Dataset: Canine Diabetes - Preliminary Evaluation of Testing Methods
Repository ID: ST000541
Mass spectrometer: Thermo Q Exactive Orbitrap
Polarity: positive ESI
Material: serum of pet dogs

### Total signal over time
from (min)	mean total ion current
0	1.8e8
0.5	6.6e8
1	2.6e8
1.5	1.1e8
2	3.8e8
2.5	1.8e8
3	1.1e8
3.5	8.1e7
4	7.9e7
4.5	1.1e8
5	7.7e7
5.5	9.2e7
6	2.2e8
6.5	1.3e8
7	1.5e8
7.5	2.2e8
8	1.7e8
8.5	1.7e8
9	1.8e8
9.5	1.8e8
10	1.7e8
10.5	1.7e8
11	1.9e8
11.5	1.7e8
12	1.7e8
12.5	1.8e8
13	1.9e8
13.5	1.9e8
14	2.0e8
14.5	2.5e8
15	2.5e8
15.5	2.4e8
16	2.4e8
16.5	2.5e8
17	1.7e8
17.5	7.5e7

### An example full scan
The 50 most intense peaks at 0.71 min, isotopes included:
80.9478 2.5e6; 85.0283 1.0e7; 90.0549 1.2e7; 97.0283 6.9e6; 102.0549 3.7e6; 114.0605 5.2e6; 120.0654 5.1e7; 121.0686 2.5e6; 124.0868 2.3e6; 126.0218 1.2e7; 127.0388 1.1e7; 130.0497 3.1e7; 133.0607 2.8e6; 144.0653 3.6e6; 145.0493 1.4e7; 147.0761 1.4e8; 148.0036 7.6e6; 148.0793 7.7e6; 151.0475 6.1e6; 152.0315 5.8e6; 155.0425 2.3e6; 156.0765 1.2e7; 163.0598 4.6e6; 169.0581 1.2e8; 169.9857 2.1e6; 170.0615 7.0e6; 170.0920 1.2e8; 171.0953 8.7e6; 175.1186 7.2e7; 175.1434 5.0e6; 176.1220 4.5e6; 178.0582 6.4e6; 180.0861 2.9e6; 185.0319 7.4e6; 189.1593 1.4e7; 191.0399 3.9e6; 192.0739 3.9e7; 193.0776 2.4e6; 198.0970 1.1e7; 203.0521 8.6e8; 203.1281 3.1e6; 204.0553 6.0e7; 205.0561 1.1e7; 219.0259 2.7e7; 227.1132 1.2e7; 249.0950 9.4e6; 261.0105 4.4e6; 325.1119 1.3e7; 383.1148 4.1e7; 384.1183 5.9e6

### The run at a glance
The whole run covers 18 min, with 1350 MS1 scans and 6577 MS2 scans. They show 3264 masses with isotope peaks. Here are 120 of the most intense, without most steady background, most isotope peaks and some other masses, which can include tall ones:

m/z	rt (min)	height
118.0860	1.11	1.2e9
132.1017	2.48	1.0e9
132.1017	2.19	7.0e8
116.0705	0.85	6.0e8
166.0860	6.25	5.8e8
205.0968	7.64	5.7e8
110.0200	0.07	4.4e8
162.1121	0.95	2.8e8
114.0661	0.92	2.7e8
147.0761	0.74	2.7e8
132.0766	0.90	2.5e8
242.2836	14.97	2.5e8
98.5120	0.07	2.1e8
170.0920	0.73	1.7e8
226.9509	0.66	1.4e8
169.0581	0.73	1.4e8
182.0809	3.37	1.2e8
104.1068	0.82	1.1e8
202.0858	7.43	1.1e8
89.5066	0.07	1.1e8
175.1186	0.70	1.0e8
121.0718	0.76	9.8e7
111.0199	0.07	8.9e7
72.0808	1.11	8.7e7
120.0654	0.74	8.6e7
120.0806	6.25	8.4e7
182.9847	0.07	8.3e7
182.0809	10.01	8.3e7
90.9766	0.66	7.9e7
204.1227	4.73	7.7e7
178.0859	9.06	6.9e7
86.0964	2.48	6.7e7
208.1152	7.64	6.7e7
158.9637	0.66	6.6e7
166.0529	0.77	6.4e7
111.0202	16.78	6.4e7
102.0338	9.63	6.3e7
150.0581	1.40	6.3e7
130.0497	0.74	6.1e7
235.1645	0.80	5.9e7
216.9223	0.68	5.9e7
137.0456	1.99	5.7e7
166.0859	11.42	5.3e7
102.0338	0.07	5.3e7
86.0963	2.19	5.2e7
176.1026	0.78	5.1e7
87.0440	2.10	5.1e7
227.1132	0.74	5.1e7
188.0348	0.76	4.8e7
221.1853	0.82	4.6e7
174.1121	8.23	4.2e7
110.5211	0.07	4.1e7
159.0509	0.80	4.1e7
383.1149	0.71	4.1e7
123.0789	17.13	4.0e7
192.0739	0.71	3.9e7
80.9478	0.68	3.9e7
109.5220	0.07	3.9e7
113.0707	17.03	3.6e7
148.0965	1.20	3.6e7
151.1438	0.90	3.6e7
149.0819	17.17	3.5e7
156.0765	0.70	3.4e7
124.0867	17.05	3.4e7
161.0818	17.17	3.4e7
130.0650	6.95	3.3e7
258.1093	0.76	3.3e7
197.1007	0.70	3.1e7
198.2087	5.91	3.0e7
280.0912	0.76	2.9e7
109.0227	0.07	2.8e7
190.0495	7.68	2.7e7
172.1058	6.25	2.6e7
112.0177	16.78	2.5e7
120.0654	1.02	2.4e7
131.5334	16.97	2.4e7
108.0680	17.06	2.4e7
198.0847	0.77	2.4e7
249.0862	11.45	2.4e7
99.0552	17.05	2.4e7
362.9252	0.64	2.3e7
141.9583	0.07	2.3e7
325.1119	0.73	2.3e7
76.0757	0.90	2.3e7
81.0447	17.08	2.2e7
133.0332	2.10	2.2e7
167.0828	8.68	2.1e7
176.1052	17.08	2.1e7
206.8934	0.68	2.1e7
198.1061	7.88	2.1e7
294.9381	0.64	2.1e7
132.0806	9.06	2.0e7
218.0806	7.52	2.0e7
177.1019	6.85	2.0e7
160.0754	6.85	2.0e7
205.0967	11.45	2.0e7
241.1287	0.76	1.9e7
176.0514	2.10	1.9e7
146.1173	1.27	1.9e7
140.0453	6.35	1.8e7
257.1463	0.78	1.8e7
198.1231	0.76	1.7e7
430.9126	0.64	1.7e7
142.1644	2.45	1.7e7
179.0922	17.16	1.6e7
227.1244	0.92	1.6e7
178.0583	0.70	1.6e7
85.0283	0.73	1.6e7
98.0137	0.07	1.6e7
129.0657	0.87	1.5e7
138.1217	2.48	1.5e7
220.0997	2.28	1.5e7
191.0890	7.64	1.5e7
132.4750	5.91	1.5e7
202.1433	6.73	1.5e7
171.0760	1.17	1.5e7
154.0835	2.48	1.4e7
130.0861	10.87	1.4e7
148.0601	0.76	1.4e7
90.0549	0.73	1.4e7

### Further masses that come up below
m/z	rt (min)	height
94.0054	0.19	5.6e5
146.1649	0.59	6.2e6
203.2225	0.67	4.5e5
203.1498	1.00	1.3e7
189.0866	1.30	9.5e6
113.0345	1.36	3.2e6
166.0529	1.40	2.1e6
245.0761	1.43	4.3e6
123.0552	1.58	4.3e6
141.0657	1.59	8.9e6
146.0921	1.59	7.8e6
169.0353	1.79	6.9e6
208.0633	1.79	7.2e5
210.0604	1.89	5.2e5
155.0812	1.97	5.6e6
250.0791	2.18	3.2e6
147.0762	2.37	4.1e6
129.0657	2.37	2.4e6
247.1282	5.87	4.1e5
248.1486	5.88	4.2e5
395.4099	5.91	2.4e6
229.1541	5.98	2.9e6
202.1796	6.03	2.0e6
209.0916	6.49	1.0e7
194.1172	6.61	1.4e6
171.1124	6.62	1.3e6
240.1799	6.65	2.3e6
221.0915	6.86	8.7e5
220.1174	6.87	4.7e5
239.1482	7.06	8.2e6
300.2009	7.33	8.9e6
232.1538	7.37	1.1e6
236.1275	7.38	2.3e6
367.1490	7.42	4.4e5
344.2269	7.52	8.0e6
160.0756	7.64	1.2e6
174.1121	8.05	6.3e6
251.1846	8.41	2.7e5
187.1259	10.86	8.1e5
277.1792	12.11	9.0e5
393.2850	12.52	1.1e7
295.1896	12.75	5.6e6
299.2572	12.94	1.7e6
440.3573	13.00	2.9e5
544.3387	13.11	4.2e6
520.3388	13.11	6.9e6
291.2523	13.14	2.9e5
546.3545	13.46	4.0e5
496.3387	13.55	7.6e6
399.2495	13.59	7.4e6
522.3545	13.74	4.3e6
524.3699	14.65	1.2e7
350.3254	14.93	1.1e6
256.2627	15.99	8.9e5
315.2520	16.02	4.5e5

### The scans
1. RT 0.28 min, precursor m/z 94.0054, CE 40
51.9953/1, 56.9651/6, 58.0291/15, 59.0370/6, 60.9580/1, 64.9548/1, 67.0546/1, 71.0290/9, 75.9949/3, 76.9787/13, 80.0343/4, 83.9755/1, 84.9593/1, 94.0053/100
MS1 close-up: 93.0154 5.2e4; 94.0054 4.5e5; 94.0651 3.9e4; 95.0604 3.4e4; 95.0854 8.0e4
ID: [M+H]+ of C2H4ClNO, probably Chloroacetamide, NC(=O)CCl. (p = 0.77). Likely class: Carboxylic acids and derivatives.
Fragment ions:
58.0291 C2H4NO+ (HCl lost)
75.9949 C2H3ClN+ (H2O lost)
76.9787 C2H2ClO+ (NH3 lost)
94.0053 C2H5ClNO+ (precursor)
Structure candidates for C2H4ClNO [M+H]+, most likely first:
Chloroacetamide, NC(=O)CCl (0.77)
none of these (0.23)

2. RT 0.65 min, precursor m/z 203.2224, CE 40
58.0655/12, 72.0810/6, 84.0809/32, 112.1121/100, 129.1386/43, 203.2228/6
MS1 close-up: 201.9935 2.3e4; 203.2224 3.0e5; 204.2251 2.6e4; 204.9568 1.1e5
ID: Spermine, C10H26N4, [M+H]+, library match (level 2). SMILES NCCCNCCCCNCCCN. Class: Organic nitrogen compounds > Organonitrogen compounds.
Fragment ions:
58.0655 C3H8N+
72.0810 C4H10N+
84.0809 C5H10N+
129.1386 C7H17N2+ (C3H10N2 lost)
203.2228 C10H27N4+ (precursor)

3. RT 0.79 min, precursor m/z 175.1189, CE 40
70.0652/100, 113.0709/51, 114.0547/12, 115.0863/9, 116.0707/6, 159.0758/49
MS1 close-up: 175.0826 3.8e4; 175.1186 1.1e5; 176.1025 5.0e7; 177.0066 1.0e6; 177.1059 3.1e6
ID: [M+H]+ of C6H14N4O2, probably Arginine, NC(N)=NCCCC(N)C(=O)O. (p = 0.86). Likely class: Carboxylic acids and derivatives.
Fragment ions:
70.0652 C4H8N+
113.0709 C5H9N2O+ (CH6N2O lost)
114.0547 C5H8NO2+ (CH7N3 lost)
115.0863 C5H11N2O+ (CH4N2O lost)
116.0707 C5H10NO2+ (CH5N3 lost)
Structure candidates for C6H14N4O2 [M+H]+, most likely first:
Arginine, NC(N)=NCCCC(N)C(=O)O (0.86)
none of these (0.14)

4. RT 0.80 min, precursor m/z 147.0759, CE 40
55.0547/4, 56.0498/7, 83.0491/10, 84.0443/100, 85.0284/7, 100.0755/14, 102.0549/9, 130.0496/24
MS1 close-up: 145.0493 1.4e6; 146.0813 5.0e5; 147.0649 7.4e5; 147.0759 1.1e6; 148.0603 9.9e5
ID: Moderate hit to Glutamine, N=C(O)CCC(N)C(=O)O; C5H10N2O3 as [M+H]+. The formula is firmer than the structure. Class: Organic acids and derivatives > Carboxylic acids and derivatives.
Fragment ions:
56.0498 C3H6N+ (C2H5NO3 lost)
84.0443 C4H6NO+ (CH5NO2 lost)
85.0284 C4H5O2+ (CH6N2O lost)
102.0549 C4H8NO2+ (CH3NO lost)
130.0496 C5H8NO3+ (NH3 lost)

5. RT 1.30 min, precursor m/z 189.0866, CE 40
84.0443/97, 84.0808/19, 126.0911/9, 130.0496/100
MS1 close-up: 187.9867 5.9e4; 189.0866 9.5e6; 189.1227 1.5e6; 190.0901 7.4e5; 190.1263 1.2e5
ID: Level 2: Aceglutamide | C7H12N2O4 | [M+H]+ | CC(O)=NC(CCC(=N)O)C(=O)O. (Carboxylic acids and derivatives).
Fragment ions:
84.0443 C4H6NO+
84.0808 C5H10N+
130.0496 C5H8NO3+ (C2H5NO lost)

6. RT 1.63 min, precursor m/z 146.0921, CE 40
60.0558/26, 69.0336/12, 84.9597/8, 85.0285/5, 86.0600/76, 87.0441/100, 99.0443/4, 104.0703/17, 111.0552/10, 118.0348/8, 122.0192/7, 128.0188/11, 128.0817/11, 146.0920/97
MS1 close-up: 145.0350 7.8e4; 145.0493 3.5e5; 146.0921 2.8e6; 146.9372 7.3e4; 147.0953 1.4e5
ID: Level 2: 4-guanidinobutanoic acid | C5H11N3O2 | [M+H]+ | C(=N)(N)NCCCC(=O)O. Belongs to Organic acids and derivatives > Carboxylic acids and derivatives.
Fragment ions:
69.0336 C4H5O+ (CH7N3O lost)
86.0600 C4H8NO+ (CH4N2O lost)
87.0441 C4H7O2+ (CH5N3 lost)
104.0703 C4H10NO2+ (CH2N2 lost)
111.0552 C5H7N2O+ (H2O + NH3 lost)
128.0817 C5H10N3O+ (H2O lost)
146.0920 C5H12N3O2+ (precursor)

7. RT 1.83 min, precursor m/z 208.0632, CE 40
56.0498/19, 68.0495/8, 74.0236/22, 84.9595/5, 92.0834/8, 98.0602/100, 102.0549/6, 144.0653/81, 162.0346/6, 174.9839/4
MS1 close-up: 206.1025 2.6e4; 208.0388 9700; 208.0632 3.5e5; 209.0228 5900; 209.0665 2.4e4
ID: Tentatively N-Acetylmethionine sulfoxide, CC(=O)NC(CCS(C)=O)C(=O)O (C7H13NO4S, [M+H]+). (p = 0.56). Likely class: Carboxylic acids and derivatives.
Fragment ions:
56.0498 C3H6N+
68.0495 C4H6N+
74.0236 C2H4NO2+
98.0602 C5H8NO+
102.0549 C4H8NO2+
144.0653 C6H10NO3+ (CH4OS lost)
Structure candidates for C7H13NO4S [M+H]+, most likely first:
N-Acetylmethionine sulfoxide, CC(=O)NC(CCS(C)=O)C(=O)O (0.56)
none of these (0.44)

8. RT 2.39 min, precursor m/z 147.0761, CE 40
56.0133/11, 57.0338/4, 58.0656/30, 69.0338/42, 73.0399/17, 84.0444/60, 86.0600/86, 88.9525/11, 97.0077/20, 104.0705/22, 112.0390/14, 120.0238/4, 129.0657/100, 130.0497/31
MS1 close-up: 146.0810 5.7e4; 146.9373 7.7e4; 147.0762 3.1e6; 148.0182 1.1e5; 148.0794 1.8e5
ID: beta-Ureidoisobutyric acid, C5H10N2O3, [M+H]+, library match (level 2). SMILES CC(CNC(N)=O)C(=O)O. (Organic acids and derivatives / Organic carbonic acids and derivatives).
Fragment ions:
56.0133 C2H2NO+ (C3H9NO2 lost)
57.0338 C3H5O+ (C2H6N2O2 lost)
58.0656 C3H8N+ (C2H3NO3 lost)
69.0338 C4H5O+ (CH6N2O2 lost)
73.0399 C2H5N2O+ (C3H6O2 lost)
84.0444 C4H6NO+ (CH5NO2 lost)
86.0600 C4H8NO+ (CH3NO2 lost)
104.0705 C4H10NO2+ (HNCO lost)
112.0390 C5H6NO2+ (H2O + NH3 lost)
129.0657 C5H9N2O2+ (H2O lost)

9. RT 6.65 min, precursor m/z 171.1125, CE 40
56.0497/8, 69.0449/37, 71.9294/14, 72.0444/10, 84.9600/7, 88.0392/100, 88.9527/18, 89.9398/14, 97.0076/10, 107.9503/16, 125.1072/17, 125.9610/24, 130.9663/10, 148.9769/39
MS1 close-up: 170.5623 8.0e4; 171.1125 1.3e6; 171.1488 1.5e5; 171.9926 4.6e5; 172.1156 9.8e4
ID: Tentatively 2-(cyanomethylamino)-4-methylpentanoic acid, CC(C)CC(NCC#N)C(=O)O or a related isomer (C8H14N2O2, [M+H]+). (p = 0.52). Likely class: Carboxylic acids and derivatives.
Fragment ions:
56.0497 C3H6N+
69.0449 C3H5N2+
72.0444 C3H6NO+ (C5H9NO lost)
88.0392 C3H6NO2+ (C5H9N lost)
125.1072 C7H13N2+ (CH2O2 lost)

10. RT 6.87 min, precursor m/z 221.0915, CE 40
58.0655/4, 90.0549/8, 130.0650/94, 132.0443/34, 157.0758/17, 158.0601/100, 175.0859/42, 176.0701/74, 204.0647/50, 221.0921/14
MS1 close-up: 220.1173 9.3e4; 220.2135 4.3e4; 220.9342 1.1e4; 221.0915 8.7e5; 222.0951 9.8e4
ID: Tentatively Oxindolylalanine, NC(CC1C(=O)Nc2ccccc21)C(=O)O (C11H12N2O3, [M+H]+). (p = 0.59).
Fragment ions:
58.0655 C3H8N+
90.0549 C3H8NO2+
130.0650 C9H8N+ (C2H5NO3 lost)
132.0443 C8H6NO+ (C3H7NO2 lost)
157.0758 C10H9N2+ (CH2O2 + H2O lost)
158.0601 C10H8NO+ (CH5NO2 lost)
175.0859 C10H11N2O+ (CH2O2 lost)
176.0701 C10H10NO2+ (CH3NO lost)
204.0647 C11H10NO3+ (NH3 lost)
221.0921 C11H13N2O3+ (precursor)
Structure candidates for C11H12N2O3 [M+H]+, most likely first:
Oxindolylalanine, NC(CC1C(=O)Nc2ccccc21)C(=O)O (0.59)
2-amino-3-(5-hydroxy-1H-indol-4-yl)propanoic acid, NC(Cc1c(O)ccc2[nH]ccc12)C(=O)O (0.04)
3-(4-oxo-2,3-dihydro-1H-quinazolin-2-yl)propanoic acid, O=C(O)CCC1NC(=O)c2ccccc2N1 (0.03)
none of these (0.34)

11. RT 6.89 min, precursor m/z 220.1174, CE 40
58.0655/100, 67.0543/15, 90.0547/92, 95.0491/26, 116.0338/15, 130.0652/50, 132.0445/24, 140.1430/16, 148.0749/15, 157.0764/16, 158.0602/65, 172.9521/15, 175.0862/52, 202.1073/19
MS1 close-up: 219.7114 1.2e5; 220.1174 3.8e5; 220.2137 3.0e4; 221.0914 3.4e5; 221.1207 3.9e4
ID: Tentatively pantothenic acid, CC(C)(CO)C(O)C(=O)NCCC(=O)O (C9H17NO5, [M+H]+). (p = 0.56).
Fragment ions:
58.0655 C3H8N+
67.0543 C5H7+
90.0547 C3H8NO2+
95.0491 C6H7O+
116.0338 C4H6NO3+
130.0652 C9H8N+
132.0445 C8H6NO+
148.0749 C9H10NO+
202.1073 C9H16NO4+ (H2O lost)
Structure candidates for C9H17NO5 [M+H]+, most likely first:
pantothenic acid, CC(C)(CO)C(O)C(=O)NCCC(=O)O (0.56)
none of these (0.44)

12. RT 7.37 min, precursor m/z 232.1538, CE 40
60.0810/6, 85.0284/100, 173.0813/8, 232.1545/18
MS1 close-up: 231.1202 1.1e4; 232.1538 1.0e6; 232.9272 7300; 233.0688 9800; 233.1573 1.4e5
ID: Fragments are those of a acylcarnitine. Mass fits CAR 4:0, C11H21NO4, as [M+H]+.
Fragment ions:
60.0810 C3H10N+
85.0284 C4H5O2+
173.0813 C8H13O4+ (C3H9N lost)
232.1545 C11H22NO4+ (precursor)

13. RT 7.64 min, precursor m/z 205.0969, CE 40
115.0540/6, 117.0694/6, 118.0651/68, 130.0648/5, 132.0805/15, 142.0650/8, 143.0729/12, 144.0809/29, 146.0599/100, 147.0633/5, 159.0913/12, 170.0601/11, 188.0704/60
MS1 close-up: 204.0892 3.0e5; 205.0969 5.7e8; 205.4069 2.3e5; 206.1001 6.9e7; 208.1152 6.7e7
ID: Neutral formula C11H12N2O2 ([M+H]+); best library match Tryptophan, SMILES O=C(O)C(N)Cc1c[nH]c2ccccc12. Class: Organoheterocyclic compounds / Indoles and derivatives.
Fragment ions:
115.0540 C9H7+ (C2H6N2O2 lost)
117.0694 C9H9+ (C2H4N2O2 lost)
118.0651 C8H8N+ (C3H5NO2 lost)
130.0648 C9H8N+ indolylmethyl (quinolinium)
132.0805 C9H10N+ (C2H3NO2 lost)
142.0650 C10H8N+ (CH5NO2 lost)
143.0729 C10H9N+•
144.0809 C10H10N+ (CH3NO2 lost)
146.0599 C9H8NO+ (C2H5NO lost)
159.0913 C10H11N2+ tryptophan immonium
170.0601 C11H8NO+ (H2O + NH3 lost)
188.0704 C11H10NO2+ (NH3 lost)

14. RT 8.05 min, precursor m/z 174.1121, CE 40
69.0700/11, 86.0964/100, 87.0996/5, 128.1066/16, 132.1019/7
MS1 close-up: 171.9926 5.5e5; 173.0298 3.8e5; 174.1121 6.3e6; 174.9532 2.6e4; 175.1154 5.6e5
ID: Tentatively N-Acetyl-allo-isoleucine, CCC(C)C(NC(C)=O)C(=O)O or a related isomer (C8H15NO3, [M+H]+). (p = 0.64). Likely class: Carboxylic acids and derivatives.
Fragment ions:
69.0700 C5H9+
86.0964 C5H12N+ (C3H4O3 lost)
128.1066 C7H14NO+ (CH2O2 lost)
132.1019 C6H14NO2+ (C2H2O lost)

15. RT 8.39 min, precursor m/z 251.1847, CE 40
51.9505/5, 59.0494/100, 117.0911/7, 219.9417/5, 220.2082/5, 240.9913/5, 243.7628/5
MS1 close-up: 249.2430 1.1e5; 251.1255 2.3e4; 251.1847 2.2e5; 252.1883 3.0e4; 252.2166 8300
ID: Tentatively Tetrapropylene glycol, CC(O)COC(C)COC(C)COC(C)CO (C12H26O5, [M+H]+). (p = 0.65). Likely class: Organooxygen compounds.
Fragment ions:
59.0494 C3H7O+
117.0911 C6H13O2+
Structure candidates for C12H26O5 [M+H]+, most likely first:
Tetrapropylene glycol, CC(O)COC(C)COC(C)COC(C)CO (0.65)
CC(O)COC(C)COCC(C)OCC(C)O (0.05)
none of these (0.30)

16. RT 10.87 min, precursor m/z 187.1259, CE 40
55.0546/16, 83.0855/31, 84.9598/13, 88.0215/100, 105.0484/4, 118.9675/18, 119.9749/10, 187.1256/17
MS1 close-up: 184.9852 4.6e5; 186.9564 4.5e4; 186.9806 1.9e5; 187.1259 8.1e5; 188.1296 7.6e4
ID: [M+H]+ of C9H18N2S, probably 3-cyclohexyl-1,1-dimethylthiourea, CN(C)C(=S)NC1CCCCC1. (p = 0.72).
Fragment ions:
55.0546 C4H7+
83.0855 C6H11+
88.0215 C3H6NS+ (C6H13N lost)
105.0484 C3H9N2S+ (C6H10 lost)
187.1256 C9H19N2S+ (precursor)
Structure candidates for C9H18N2S [M+H]+, most likely first:
3-cyclohexyl-1,1-dimethylthiourea, CN(C)C(=S)NC1CCCCC1 (0.72)
none of these (0.28)

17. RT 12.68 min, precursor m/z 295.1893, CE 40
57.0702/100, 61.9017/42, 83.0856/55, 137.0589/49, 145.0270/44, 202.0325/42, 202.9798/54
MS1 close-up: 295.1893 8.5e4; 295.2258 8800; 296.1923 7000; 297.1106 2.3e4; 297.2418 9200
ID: Tentatively Embelin, CCCCCCCCCCCC1=C(O)C(=O)C=C(O)C1=O or a related isomer (C17H26O4, [M+H]+). (p = 0.53).
Fragment ions:
57.0702 C4H9+
83.0856 C6H11+
137.0589 C8H9O2+
Structure candidates for C17H26O4 [M+H]+, most likely first:
Embelin, CCCCCCCCCCCC1=C(O)C(=O)C=C(O)C1=O (0.49)
none of these (0.51)

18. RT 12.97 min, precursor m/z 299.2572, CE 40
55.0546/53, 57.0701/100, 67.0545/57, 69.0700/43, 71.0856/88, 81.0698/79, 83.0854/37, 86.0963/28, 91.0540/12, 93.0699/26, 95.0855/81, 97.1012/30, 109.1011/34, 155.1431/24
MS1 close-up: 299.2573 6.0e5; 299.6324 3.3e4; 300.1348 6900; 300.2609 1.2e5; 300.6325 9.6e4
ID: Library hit: 9,10-Dihydroxystearic acid; C18H36O4; [M+H-H2O]+; CCCCCCCCC(O)C(O)CCCCCCCC(=O)O. Branching and double-bond position are not determined by this spectrum. Class: Fatty Acyls.
Fragment ions:
55.0546 C4H7+
57.0701 C4H9+
67.0545 C5H7+
69.0700 C5H9+
71.0856 C5H11+
81.0698 C6H9+
83.0854 C6H11+
95.0855 C7H11+
97.1012 C7H13+
109.1011 C8H13+
155.1431 C10H19O+

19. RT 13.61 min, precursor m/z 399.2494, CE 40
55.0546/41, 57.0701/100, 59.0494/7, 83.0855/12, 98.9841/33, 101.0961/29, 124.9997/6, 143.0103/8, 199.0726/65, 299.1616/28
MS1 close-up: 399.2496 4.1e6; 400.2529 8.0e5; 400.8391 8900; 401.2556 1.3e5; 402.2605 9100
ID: C18H39O7P, seen as [M+H]+; assigned to Tri(butoxyethyl)phosphate, CCCCOCCOP(=O)(OCCOCCCC)OCCOCCCC. (p = 0.97). Likely class: Organic phosphoric acids and derivatives.
Fragment ions:
55.0546 C4H7+
57.0701 C4H9+
59.0494 C3H7O+
83.0855 C6H11+
98.9841 H4O4P+
101.0961 C6H13O+
124.9997 C2H6O4P+
143.0103 C2H8O5P+
199.0726 C6H16O5P+
299.1616 C12H28O6P+
Structure candidates for C18H39O7P [M+H]+, most likely first:
Tri(butoxyethyl)phosphate, CCCCOCCOP(=O)(OCCOCCCC)OCCOCCCC (0.97)
none of these (0.03)

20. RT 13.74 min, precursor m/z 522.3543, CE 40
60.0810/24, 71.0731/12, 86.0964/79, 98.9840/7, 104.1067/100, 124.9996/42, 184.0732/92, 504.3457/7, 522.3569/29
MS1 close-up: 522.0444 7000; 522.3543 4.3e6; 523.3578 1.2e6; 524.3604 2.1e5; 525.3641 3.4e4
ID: [M+H]+ of LPC 18:1, C26H52NO7P (rule-based lipid annotation).
Fragment ions:
60.0810 C3H10N+
86.0964 C5H12N+
98.9840 H4O4P+
104.1067 C5H14NO+
124.9996 C2H6O4P+
184.0732 C5H15NO4P+
504.3457 C26H51NO6P+ (H2O lost)
522.3569 C26H53NO7P+ (precursor)

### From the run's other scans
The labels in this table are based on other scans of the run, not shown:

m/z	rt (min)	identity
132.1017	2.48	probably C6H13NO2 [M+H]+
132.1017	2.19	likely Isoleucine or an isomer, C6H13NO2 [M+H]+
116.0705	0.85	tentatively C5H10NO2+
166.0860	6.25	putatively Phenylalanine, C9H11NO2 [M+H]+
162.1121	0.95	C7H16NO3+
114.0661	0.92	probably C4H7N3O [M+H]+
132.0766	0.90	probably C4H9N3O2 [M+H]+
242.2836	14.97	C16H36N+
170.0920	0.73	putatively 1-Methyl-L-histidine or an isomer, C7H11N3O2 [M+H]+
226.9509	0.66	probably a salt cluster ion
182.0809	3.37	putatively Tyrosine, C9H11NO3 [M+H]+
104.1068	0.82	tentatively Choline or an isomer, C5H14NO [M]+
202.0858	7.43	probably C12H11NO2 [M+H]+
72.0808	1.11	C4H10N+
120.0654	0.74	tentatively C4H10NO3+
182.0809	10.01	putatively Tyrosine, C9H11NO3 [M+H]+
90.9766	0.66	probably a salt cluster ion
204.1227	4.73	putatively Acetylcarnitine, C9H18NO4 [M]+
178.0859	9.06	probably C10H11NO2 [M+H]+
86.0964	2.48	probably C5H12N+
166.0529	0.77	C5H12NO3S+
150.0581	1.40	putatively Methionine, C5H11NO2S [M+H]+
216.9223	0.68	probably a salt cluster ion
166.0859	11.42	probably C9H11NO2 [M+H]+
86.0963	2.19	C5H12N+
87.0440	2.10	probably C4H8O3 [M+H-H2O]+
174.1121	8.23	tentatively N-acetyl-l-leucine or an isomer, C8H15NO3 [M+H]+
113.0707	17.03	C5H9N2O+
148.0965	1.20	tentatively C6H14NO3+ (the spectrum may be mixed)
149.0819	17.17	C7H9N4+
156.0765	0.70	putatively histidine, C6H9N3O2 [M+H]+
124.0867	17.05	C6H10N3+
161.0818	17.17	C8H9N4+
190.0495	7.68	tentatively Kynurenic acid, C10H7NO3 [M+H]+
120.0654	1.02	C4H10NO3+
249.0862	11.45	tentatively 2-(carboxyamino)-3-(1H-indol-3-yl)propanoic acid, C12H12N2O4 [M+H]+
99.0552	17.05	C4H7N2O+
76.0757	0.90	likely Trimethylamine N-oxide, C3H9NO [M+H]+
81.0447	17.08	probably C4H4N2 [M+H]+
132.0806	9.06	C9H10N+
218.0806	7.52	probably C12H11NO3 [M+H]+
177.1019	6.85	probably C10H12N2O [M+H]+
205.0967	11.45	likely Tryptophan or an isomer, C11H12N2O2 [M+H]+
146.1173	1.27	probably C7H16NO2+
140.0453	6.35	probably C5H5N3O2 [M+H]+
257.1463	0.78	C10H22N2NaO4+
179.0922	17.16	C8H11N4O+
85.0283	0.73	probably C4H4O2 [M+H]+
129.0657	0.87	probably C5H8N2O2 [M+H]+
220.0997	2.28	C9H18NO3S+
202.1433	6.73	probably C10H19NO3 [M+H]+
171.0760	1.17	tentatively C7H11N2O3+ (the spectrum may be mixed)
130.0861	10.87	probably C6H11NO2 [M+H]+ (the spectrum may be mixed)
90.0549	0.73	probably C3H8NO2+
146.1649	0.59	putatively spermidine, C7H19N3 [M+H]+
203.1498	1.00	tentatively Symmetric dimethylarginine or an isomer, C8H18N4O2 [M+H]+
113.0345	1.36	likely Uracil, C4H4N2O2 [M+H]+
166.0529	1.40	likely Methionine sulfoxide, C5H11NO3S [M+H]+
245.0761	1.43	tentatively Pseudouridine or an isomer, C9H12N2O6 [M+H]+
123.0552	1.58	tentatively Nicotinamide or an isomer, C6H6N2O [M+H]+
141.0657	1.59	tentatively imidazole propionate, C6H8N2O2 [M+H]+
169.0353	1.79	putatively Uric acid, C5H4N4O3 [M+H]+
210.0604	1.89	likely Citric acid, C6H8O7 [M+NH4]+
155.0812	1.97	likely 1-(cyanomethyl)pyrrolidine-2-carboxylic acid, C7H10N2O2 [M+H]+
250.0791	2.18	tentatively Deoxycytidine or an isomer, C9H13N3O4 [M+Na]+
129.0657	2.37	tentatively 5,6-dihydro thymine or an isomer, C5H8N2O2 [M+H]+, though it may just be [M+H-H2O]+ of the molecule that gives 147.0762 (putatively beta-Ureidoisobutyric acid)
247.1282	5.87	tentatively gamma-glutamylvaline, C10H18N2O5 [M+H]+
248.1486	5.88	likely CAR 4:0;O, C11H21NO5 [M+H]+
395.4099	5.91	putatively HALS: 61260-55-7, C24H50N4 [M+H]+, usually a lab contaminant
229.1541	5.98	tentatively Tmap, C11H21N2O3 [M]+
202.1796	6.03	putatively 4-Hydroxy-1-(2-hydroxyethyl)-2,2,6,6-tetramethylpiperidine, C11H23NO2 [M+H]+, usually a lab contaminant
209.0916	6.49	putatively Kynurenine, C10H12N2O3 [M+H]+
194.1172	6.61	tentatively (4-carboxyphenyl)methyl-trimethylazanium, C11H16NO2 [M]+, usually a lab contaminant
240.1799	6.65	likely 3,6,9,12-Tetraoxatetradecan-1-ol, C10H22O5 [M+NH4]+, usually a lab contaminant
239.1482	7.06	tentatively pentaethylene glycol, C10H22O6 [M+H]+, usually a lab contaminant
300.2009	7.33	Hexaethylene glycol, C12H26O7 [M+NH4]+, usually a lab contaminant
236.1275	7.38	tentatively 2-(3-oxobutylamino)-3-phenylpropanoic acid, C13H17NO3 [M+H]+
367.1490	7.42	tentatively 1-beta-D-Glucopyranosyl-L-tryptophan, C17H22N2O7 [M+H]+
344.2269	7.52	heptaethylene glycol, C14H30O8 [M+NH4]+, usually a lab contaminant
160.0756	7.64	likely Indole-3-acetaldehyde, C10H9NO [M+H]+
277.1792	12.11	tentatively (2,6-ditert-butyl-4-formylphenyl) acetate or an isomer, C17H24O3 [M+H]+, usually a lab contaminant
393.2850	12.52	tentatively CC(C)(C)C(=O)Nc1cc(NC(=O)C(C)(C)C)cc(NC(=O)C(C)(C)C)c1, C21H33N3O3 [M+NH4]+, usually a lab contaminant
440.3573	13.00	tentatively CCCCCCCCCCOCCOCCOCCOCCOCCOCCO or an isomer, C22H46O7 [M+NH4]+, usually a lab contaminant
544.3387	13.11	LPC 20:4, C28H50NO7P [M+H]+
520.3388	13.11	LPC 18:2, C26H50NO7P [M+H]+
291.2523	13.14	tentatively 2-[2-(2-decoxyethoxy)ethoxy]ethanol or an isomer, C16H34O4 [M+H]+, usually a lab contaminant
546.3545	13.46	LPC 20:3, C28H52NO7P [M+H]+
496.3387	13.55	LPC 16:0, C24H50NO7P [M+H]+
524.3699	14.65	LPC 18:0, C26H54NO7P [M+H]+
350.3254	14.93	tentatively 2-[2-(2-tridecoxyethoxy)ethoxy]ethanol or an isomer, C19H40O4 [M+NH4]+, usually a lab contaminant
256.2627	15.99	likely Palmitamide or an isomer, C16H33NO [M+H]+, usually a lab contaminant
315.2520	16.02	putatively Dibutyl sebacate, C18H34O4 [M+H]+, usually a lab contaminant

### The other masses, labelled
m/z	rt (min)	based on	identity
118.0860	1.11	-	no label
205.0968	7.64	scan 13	putatively Tryptophan, C11H12N2O2 [M+H]+
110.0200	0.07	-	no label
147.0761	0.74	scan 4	tentatively Glutamine or an isomer, C5H10N2O3 [M+H]+
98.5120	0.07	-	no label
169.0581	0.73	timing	probably [M+Na]+ of the molecule that gives 147.0761 (tentatively Glutamine or an isomer)
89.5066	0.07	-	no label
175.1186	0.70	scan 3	likely Arginine, C6H14N4O2 [M+H]+
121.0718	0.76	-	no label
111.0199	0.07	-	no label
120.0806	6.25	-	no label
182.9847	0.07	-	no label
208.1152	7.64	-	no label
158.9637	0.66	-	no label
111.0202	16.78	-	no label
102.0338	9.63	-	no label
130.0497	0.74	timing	probably [M+H-NH3]+ of the molecule that gives 147.0761 (tentatively Glutamine or an isomer)
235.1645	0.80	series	probably an ethoxylated polymer, in a series with steps of C2H4O
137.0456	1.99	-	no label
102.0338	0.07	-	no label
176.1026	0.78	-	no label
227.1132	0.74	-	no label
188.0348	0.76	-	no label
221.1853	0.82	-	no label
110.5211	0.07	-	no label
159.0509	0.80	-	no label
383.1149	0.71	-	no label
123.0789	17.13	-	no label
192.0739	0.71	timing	probably [M+Na]+ of the molecule that gives 170.0920 (putatively 1-Methyl-L-histidine or an isomer)
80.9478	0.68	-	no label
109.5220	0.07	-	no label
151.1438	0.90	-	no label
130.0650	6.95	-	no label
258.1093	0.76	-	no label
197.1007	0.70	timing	probably [M+Na]+ of the molecule that gives 175.1186 (likely Arginine)
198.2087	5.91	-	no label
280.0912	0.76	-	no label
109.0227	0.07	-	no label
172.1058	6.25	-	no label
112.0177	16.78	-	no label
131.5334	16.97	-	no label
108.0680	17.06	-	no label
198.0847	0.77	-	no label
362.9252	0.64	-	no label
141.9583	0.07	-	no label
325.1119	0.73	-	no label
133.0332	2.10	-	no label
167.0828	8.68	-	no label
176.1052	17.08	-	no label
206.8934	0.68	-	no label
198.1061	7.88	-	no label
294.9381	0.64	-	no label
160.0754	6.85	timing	probably [M+H-NH3]+ of the molecule that gives 177.1019 (C10H12N2O)
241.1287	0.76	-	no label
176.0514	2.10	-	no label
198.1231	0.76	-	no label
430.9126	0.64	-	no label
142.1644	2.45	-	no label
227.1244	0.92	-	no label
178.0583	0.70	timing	probably [M+Na]+ of the molecule that gives 156.0765 (putatively histidine)
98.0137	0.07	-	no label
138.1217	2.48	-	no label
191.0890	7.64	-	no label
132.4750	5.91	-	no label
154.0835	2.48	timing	probably [M+Na]+ of the molecule that gives 132.1017 (C6H13NO2)
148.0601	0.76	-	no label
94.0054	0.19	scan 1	likely Chloroacetamide, C2H4ClNO [M+H]+
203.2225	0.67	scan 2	putatively Spermine, C10H26N4 [M+H]+
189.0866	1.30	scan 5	putatively Aceglutamide, C7H12N2O4 [M+H]+
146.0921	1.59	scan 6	putatively 4-guanidinobutanoic acid, C5H11N3O2 [M+H]+
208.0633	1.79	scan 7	tentatively N-Acetylmethionine sulfoxide, C7H13NO4S [M+H]+
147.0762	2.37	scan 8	putatively beta-Ureidoisobutyric acid, C5H10N2O3 [M+H]+
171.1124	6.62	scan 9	tentatively 2-(cyanomethylamino)-4-methylpentanoic acid or an isomer, C8H14N2O2 [M+H]+
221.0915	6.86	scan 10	tentatively Oxindolylalanine, C11H12N2O3 [M+H]+
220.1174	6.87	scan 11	tentatively pantothenic acid, C9H17NO5 [M+H]+
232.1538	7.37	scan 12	CAR 4:0, C11H21NO4 [M+H]+
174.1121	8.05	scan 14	tentatively N-Acetyl-allo-isoleucine or an isomer, C8H15NO3 [M+H]+
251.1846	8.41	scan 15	tentatively Tetrapropylene glycol, C12H26O5 [M+H]+, usually a lab contaminant
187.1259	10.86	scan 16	likely 3-cyclohexyl-1,1-dimethylthiourea, C9H18N2S [M+H]+
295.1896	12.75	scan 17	tentatively Embelin or an isomer, C17H26O4 [M+H]+
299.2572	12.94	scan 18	putatively 9,10-Dihydroxystearic acid or an isomer, C18H36O4 [M+H-H2O]+
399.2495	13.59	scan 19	Tri(butoxyethyl)phosphate, C18H39O7P [M+H]+, usually a lab contaminant
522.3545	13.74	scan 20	LPC 18:1, C26H52NO7P [M+H]+

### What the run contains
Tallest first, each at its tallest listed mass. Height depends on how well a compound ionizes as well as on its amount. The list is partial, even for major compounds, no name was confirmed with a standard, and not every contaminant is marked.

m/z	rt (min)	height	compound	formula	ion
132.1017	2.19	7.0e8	likely Isoleucine or an isomer	C6H13NO2	[M+H]+
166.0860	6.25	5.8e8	putatively Phenylalanine	C9H11NO2	[M+H]+
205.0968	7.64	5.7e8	putatively Tryptophan	C11H12N2O2	[M+H]+
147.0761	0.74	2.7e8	tentatively Glutamine or an isomer	C5H10N2O3	[M+H]+
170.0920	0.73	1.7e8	putatively 1-Methyl-L-histidine or an isomer	C7H11N3O2	[M+H]+
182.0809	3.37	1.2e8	putatively Tyrosine	C9H11NO3	[M+H]+
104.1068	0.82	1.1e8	tentatively Choline or an isomer	C5H14NO	[M]+
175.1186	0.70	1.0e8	likely Arginine	C6H14N4O2	[M+H]+
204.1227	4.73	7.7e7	putatively Acetylcarnitine	C9H18NO4	[M]+
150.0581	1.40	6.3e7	putatively Methionine	C5H11NO2S	[M+H]+
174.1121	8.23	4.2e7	tentatively N-acetyl-l-leucine or an isomer	C8H15NO3	[M+H]+
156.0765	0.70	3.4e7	putatively histidine	C6H9N3O2	[M+H]+
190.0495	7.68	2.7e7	tentatively Kynurenic acid	C10H7NO3	[M+H]+
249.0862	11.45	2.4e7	tentatively 2-(carboxyamino)-3-(1H-indol-3-yl)propanoic acid	C12H12N2O4	[M+H]+
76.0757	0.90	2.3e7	likely Trimethylamine N-oxide	C3H9NO	[M+H]+
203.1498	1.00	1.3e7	tentatively Symmetric dimethylarginine or an isomer	C8H18N4O2	[M+H]+
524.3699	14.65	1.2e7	LPC 18:0	C26H54NO7P	[M+H]+
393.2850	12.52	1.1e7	tentatively CC(C)(C)C(=O)Nc1cc(NC(=O)C(C)(C)C)cc(NC(=O)C(C)(C)C)c1, usually a lab contaminant	C21H33N3O3	[M+NH4]+
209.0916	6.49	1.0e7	putatively Kynurenine	C10H12N2O3	[M+H]+
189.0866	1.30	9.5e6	putatively Aceglutamide	C7H12N2O4	[M+H]+
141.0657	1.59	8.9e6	tentatively imidazole propionate	C6H8N2O2	[M+H]+
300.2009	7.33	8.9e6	Hexaethylene glycol, usually a lab contaminant	C12H26O7	[M+NH4]+
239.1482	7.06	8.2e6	tentatively pentaethylene glycol, usually a lab contaminant	C10H22O6	[M+H]+
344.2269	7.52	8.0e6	heptaethylene glycol, usually a lab contaminant	C14H30O8	[M+NH4]+
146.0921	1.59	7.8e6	putatively 4-guanidinobutanoic acid	C5H11N3O2	[M+H]+
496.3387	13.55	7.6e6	LPC 16:0	C24H50NO7P	[M+H]+
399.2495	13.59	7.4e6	Tri(butoxyethyl)phosphate, usually a lab contaminant	C18H39O7P	[M+H]+
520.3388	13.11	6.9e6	LPC 18:2	C26H50NO7P	[M+H]+
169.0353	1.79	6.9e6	putatively Uric acid	C5H4N4O3	[M+H]+
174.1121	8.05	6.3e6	tentatively N-Acetyl-allo-isoleucine or an isomer	C8H15NO3	[M+H]+
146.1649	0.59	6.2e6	putatively spermidine	C7H19N3	[M+H]+
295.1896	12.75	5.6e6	tentatively Embelin or an isomer	C17H26O4	[M+H]+
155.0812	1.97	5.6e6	likely 1-(cyanomethyl)pyrrolidine-2-carboxylic acid	C7H10N2O2	[M+H]+
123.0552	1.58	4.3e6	tentatively Nicotinamide or an isomer	C6H6N2O	[M+H]+
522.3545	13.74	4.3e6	LPC 18:1	C26H52NO7P	[M+H]+
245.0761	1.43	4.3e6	tentatively Pseudouridine or an isomer	C9H12N2O6	[M+H]+
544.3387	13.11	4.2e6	LPC 20:4	C28H50NO7P	[M+H]+
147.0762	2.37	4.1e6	putatively beta-Ureidoisobutyric acid	C5H10N2O3	[M+H]+
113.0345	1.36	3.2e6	likely Uracil	C4H4N2O2	[M+H]+
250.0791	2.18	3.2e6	tentatively Deoxycytidine or an isomer	C9H13N3O4	[M+Na]+
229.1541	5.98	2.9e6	tentatively Tmap	C11H21N2O3	[M]+
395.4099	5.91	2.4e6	putatively HALS: 61260-55-7, usually a lab contaminant	C24H50N4	[M+H]+
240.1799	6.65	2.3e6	likely 3,6,9,12-Tetraoxatetradecan-1-ol, usually a lab contaminant	C10H22O5	[M+NH4]+
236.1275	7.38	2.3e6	tentatively 2-(3-oxobutylamino)-3-phenylpropanoic acid	C13H17NO3	[M+H]+
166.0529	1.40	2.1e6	likely Methionine sulfoxide	C5H11NO3S	[M+H]+
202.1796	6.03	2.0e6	putatively 4-Hydroxy-1-(2-hydroxyethyl)-2,2,6,6-tetramethylpiperidine, usually a lab contaminant	C11H23NO2	[M+H]+
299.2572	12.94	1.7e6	putatively 9,10-Dihydroxystearic acid or an isomer	C18H36O4	[M+H-H2O]+
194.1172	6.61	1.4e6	tentatively (4-carboxyphenyl)methyl-trimethylazanium, usually a lab contaminant	C11H16NO2	[M]+
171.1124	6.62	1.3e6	tentatively 2-(cyanomethylamino)-4-methylpentanoic acid or an isomer	C8H14N2O2	[M+H]+
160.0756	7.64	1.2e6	likely Indole-3-acetaldehyde	C10H9NO	[M+H]+
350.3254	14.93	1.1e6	tentatively 2-[2-(2-tridecoxyethoxy)ethoxy]ethanol or an isomer, usually a lab contaminant	C19H40O4	[M+NH4]+
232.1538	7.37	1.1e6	CAR 4:0	C11H21NO4	[M+H]+
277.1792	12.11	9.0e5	tentatively (2,6-ditert-butyl-4-formylphenyl) acetate or an isomer, usually a lab contaminant	C17H24O3	[M+H]+
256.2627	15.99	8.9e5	likely Palmitamide or an isomer, usually a lab contaminant	C16H33NO	[M+H]+
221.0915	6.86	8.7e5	tentatively Oxindolylalanine	C11H12N2O3	[M+H]+
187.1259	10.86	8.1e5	likely 3-cyclohexyl-1,1-dimethylthiourea	C9H18N2S	[M+H]+
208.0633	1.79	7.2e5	tentatively N-Acetylmethionine sulfoxide	C7H13NO4S	[M+H]+
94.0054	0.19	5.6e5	likely Chloroacetamide	C2H4ClNO	[M+H]+
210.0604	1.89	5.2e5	likely Citric acid	C6H8O7	[M+NH4]+
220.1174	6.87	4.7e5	tentatively pantothenic acid	C9H17NO5	[M+H]+
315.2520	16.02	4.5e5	putatively Dibutyl sebacate, usually a lab contaminant	C18H34O4	[M+H]+
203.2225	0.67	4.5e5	putatively Spermine	C10H26N4	[M+H]+
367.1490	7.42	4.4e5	tentatively 1-beta-D-Glucopyranosyl-L-tryptophan	C17H22N2O7	[M+H]+
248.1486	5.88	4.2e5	likely CAR 4:0;O	C11H21NO5	[M+H]+
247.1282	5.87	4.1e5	tentatively gamma-glutamylvaline	C10H18N2O5	[M+H]+
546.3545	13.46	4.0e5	LPC 20:3	C28H52NO7P	[M+H]+
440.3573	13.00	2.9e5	tentatively CCCCCCCCCCOCCOCCOCCOCCOCCOCCO or an isomer, usually a lab contaminant	C22H46O7	[M+NH4]+
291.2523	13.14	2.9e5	tentatively 2-[2-(2-decoxyethoxy)ethoxy]ethanol or an isomer, usually a lab contaminant	C16H34O4	[M+H]+
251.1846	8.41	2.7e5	tentatively Tetrapropylene glycol, usually a lab contaminant	C12H26O5	[M+H]+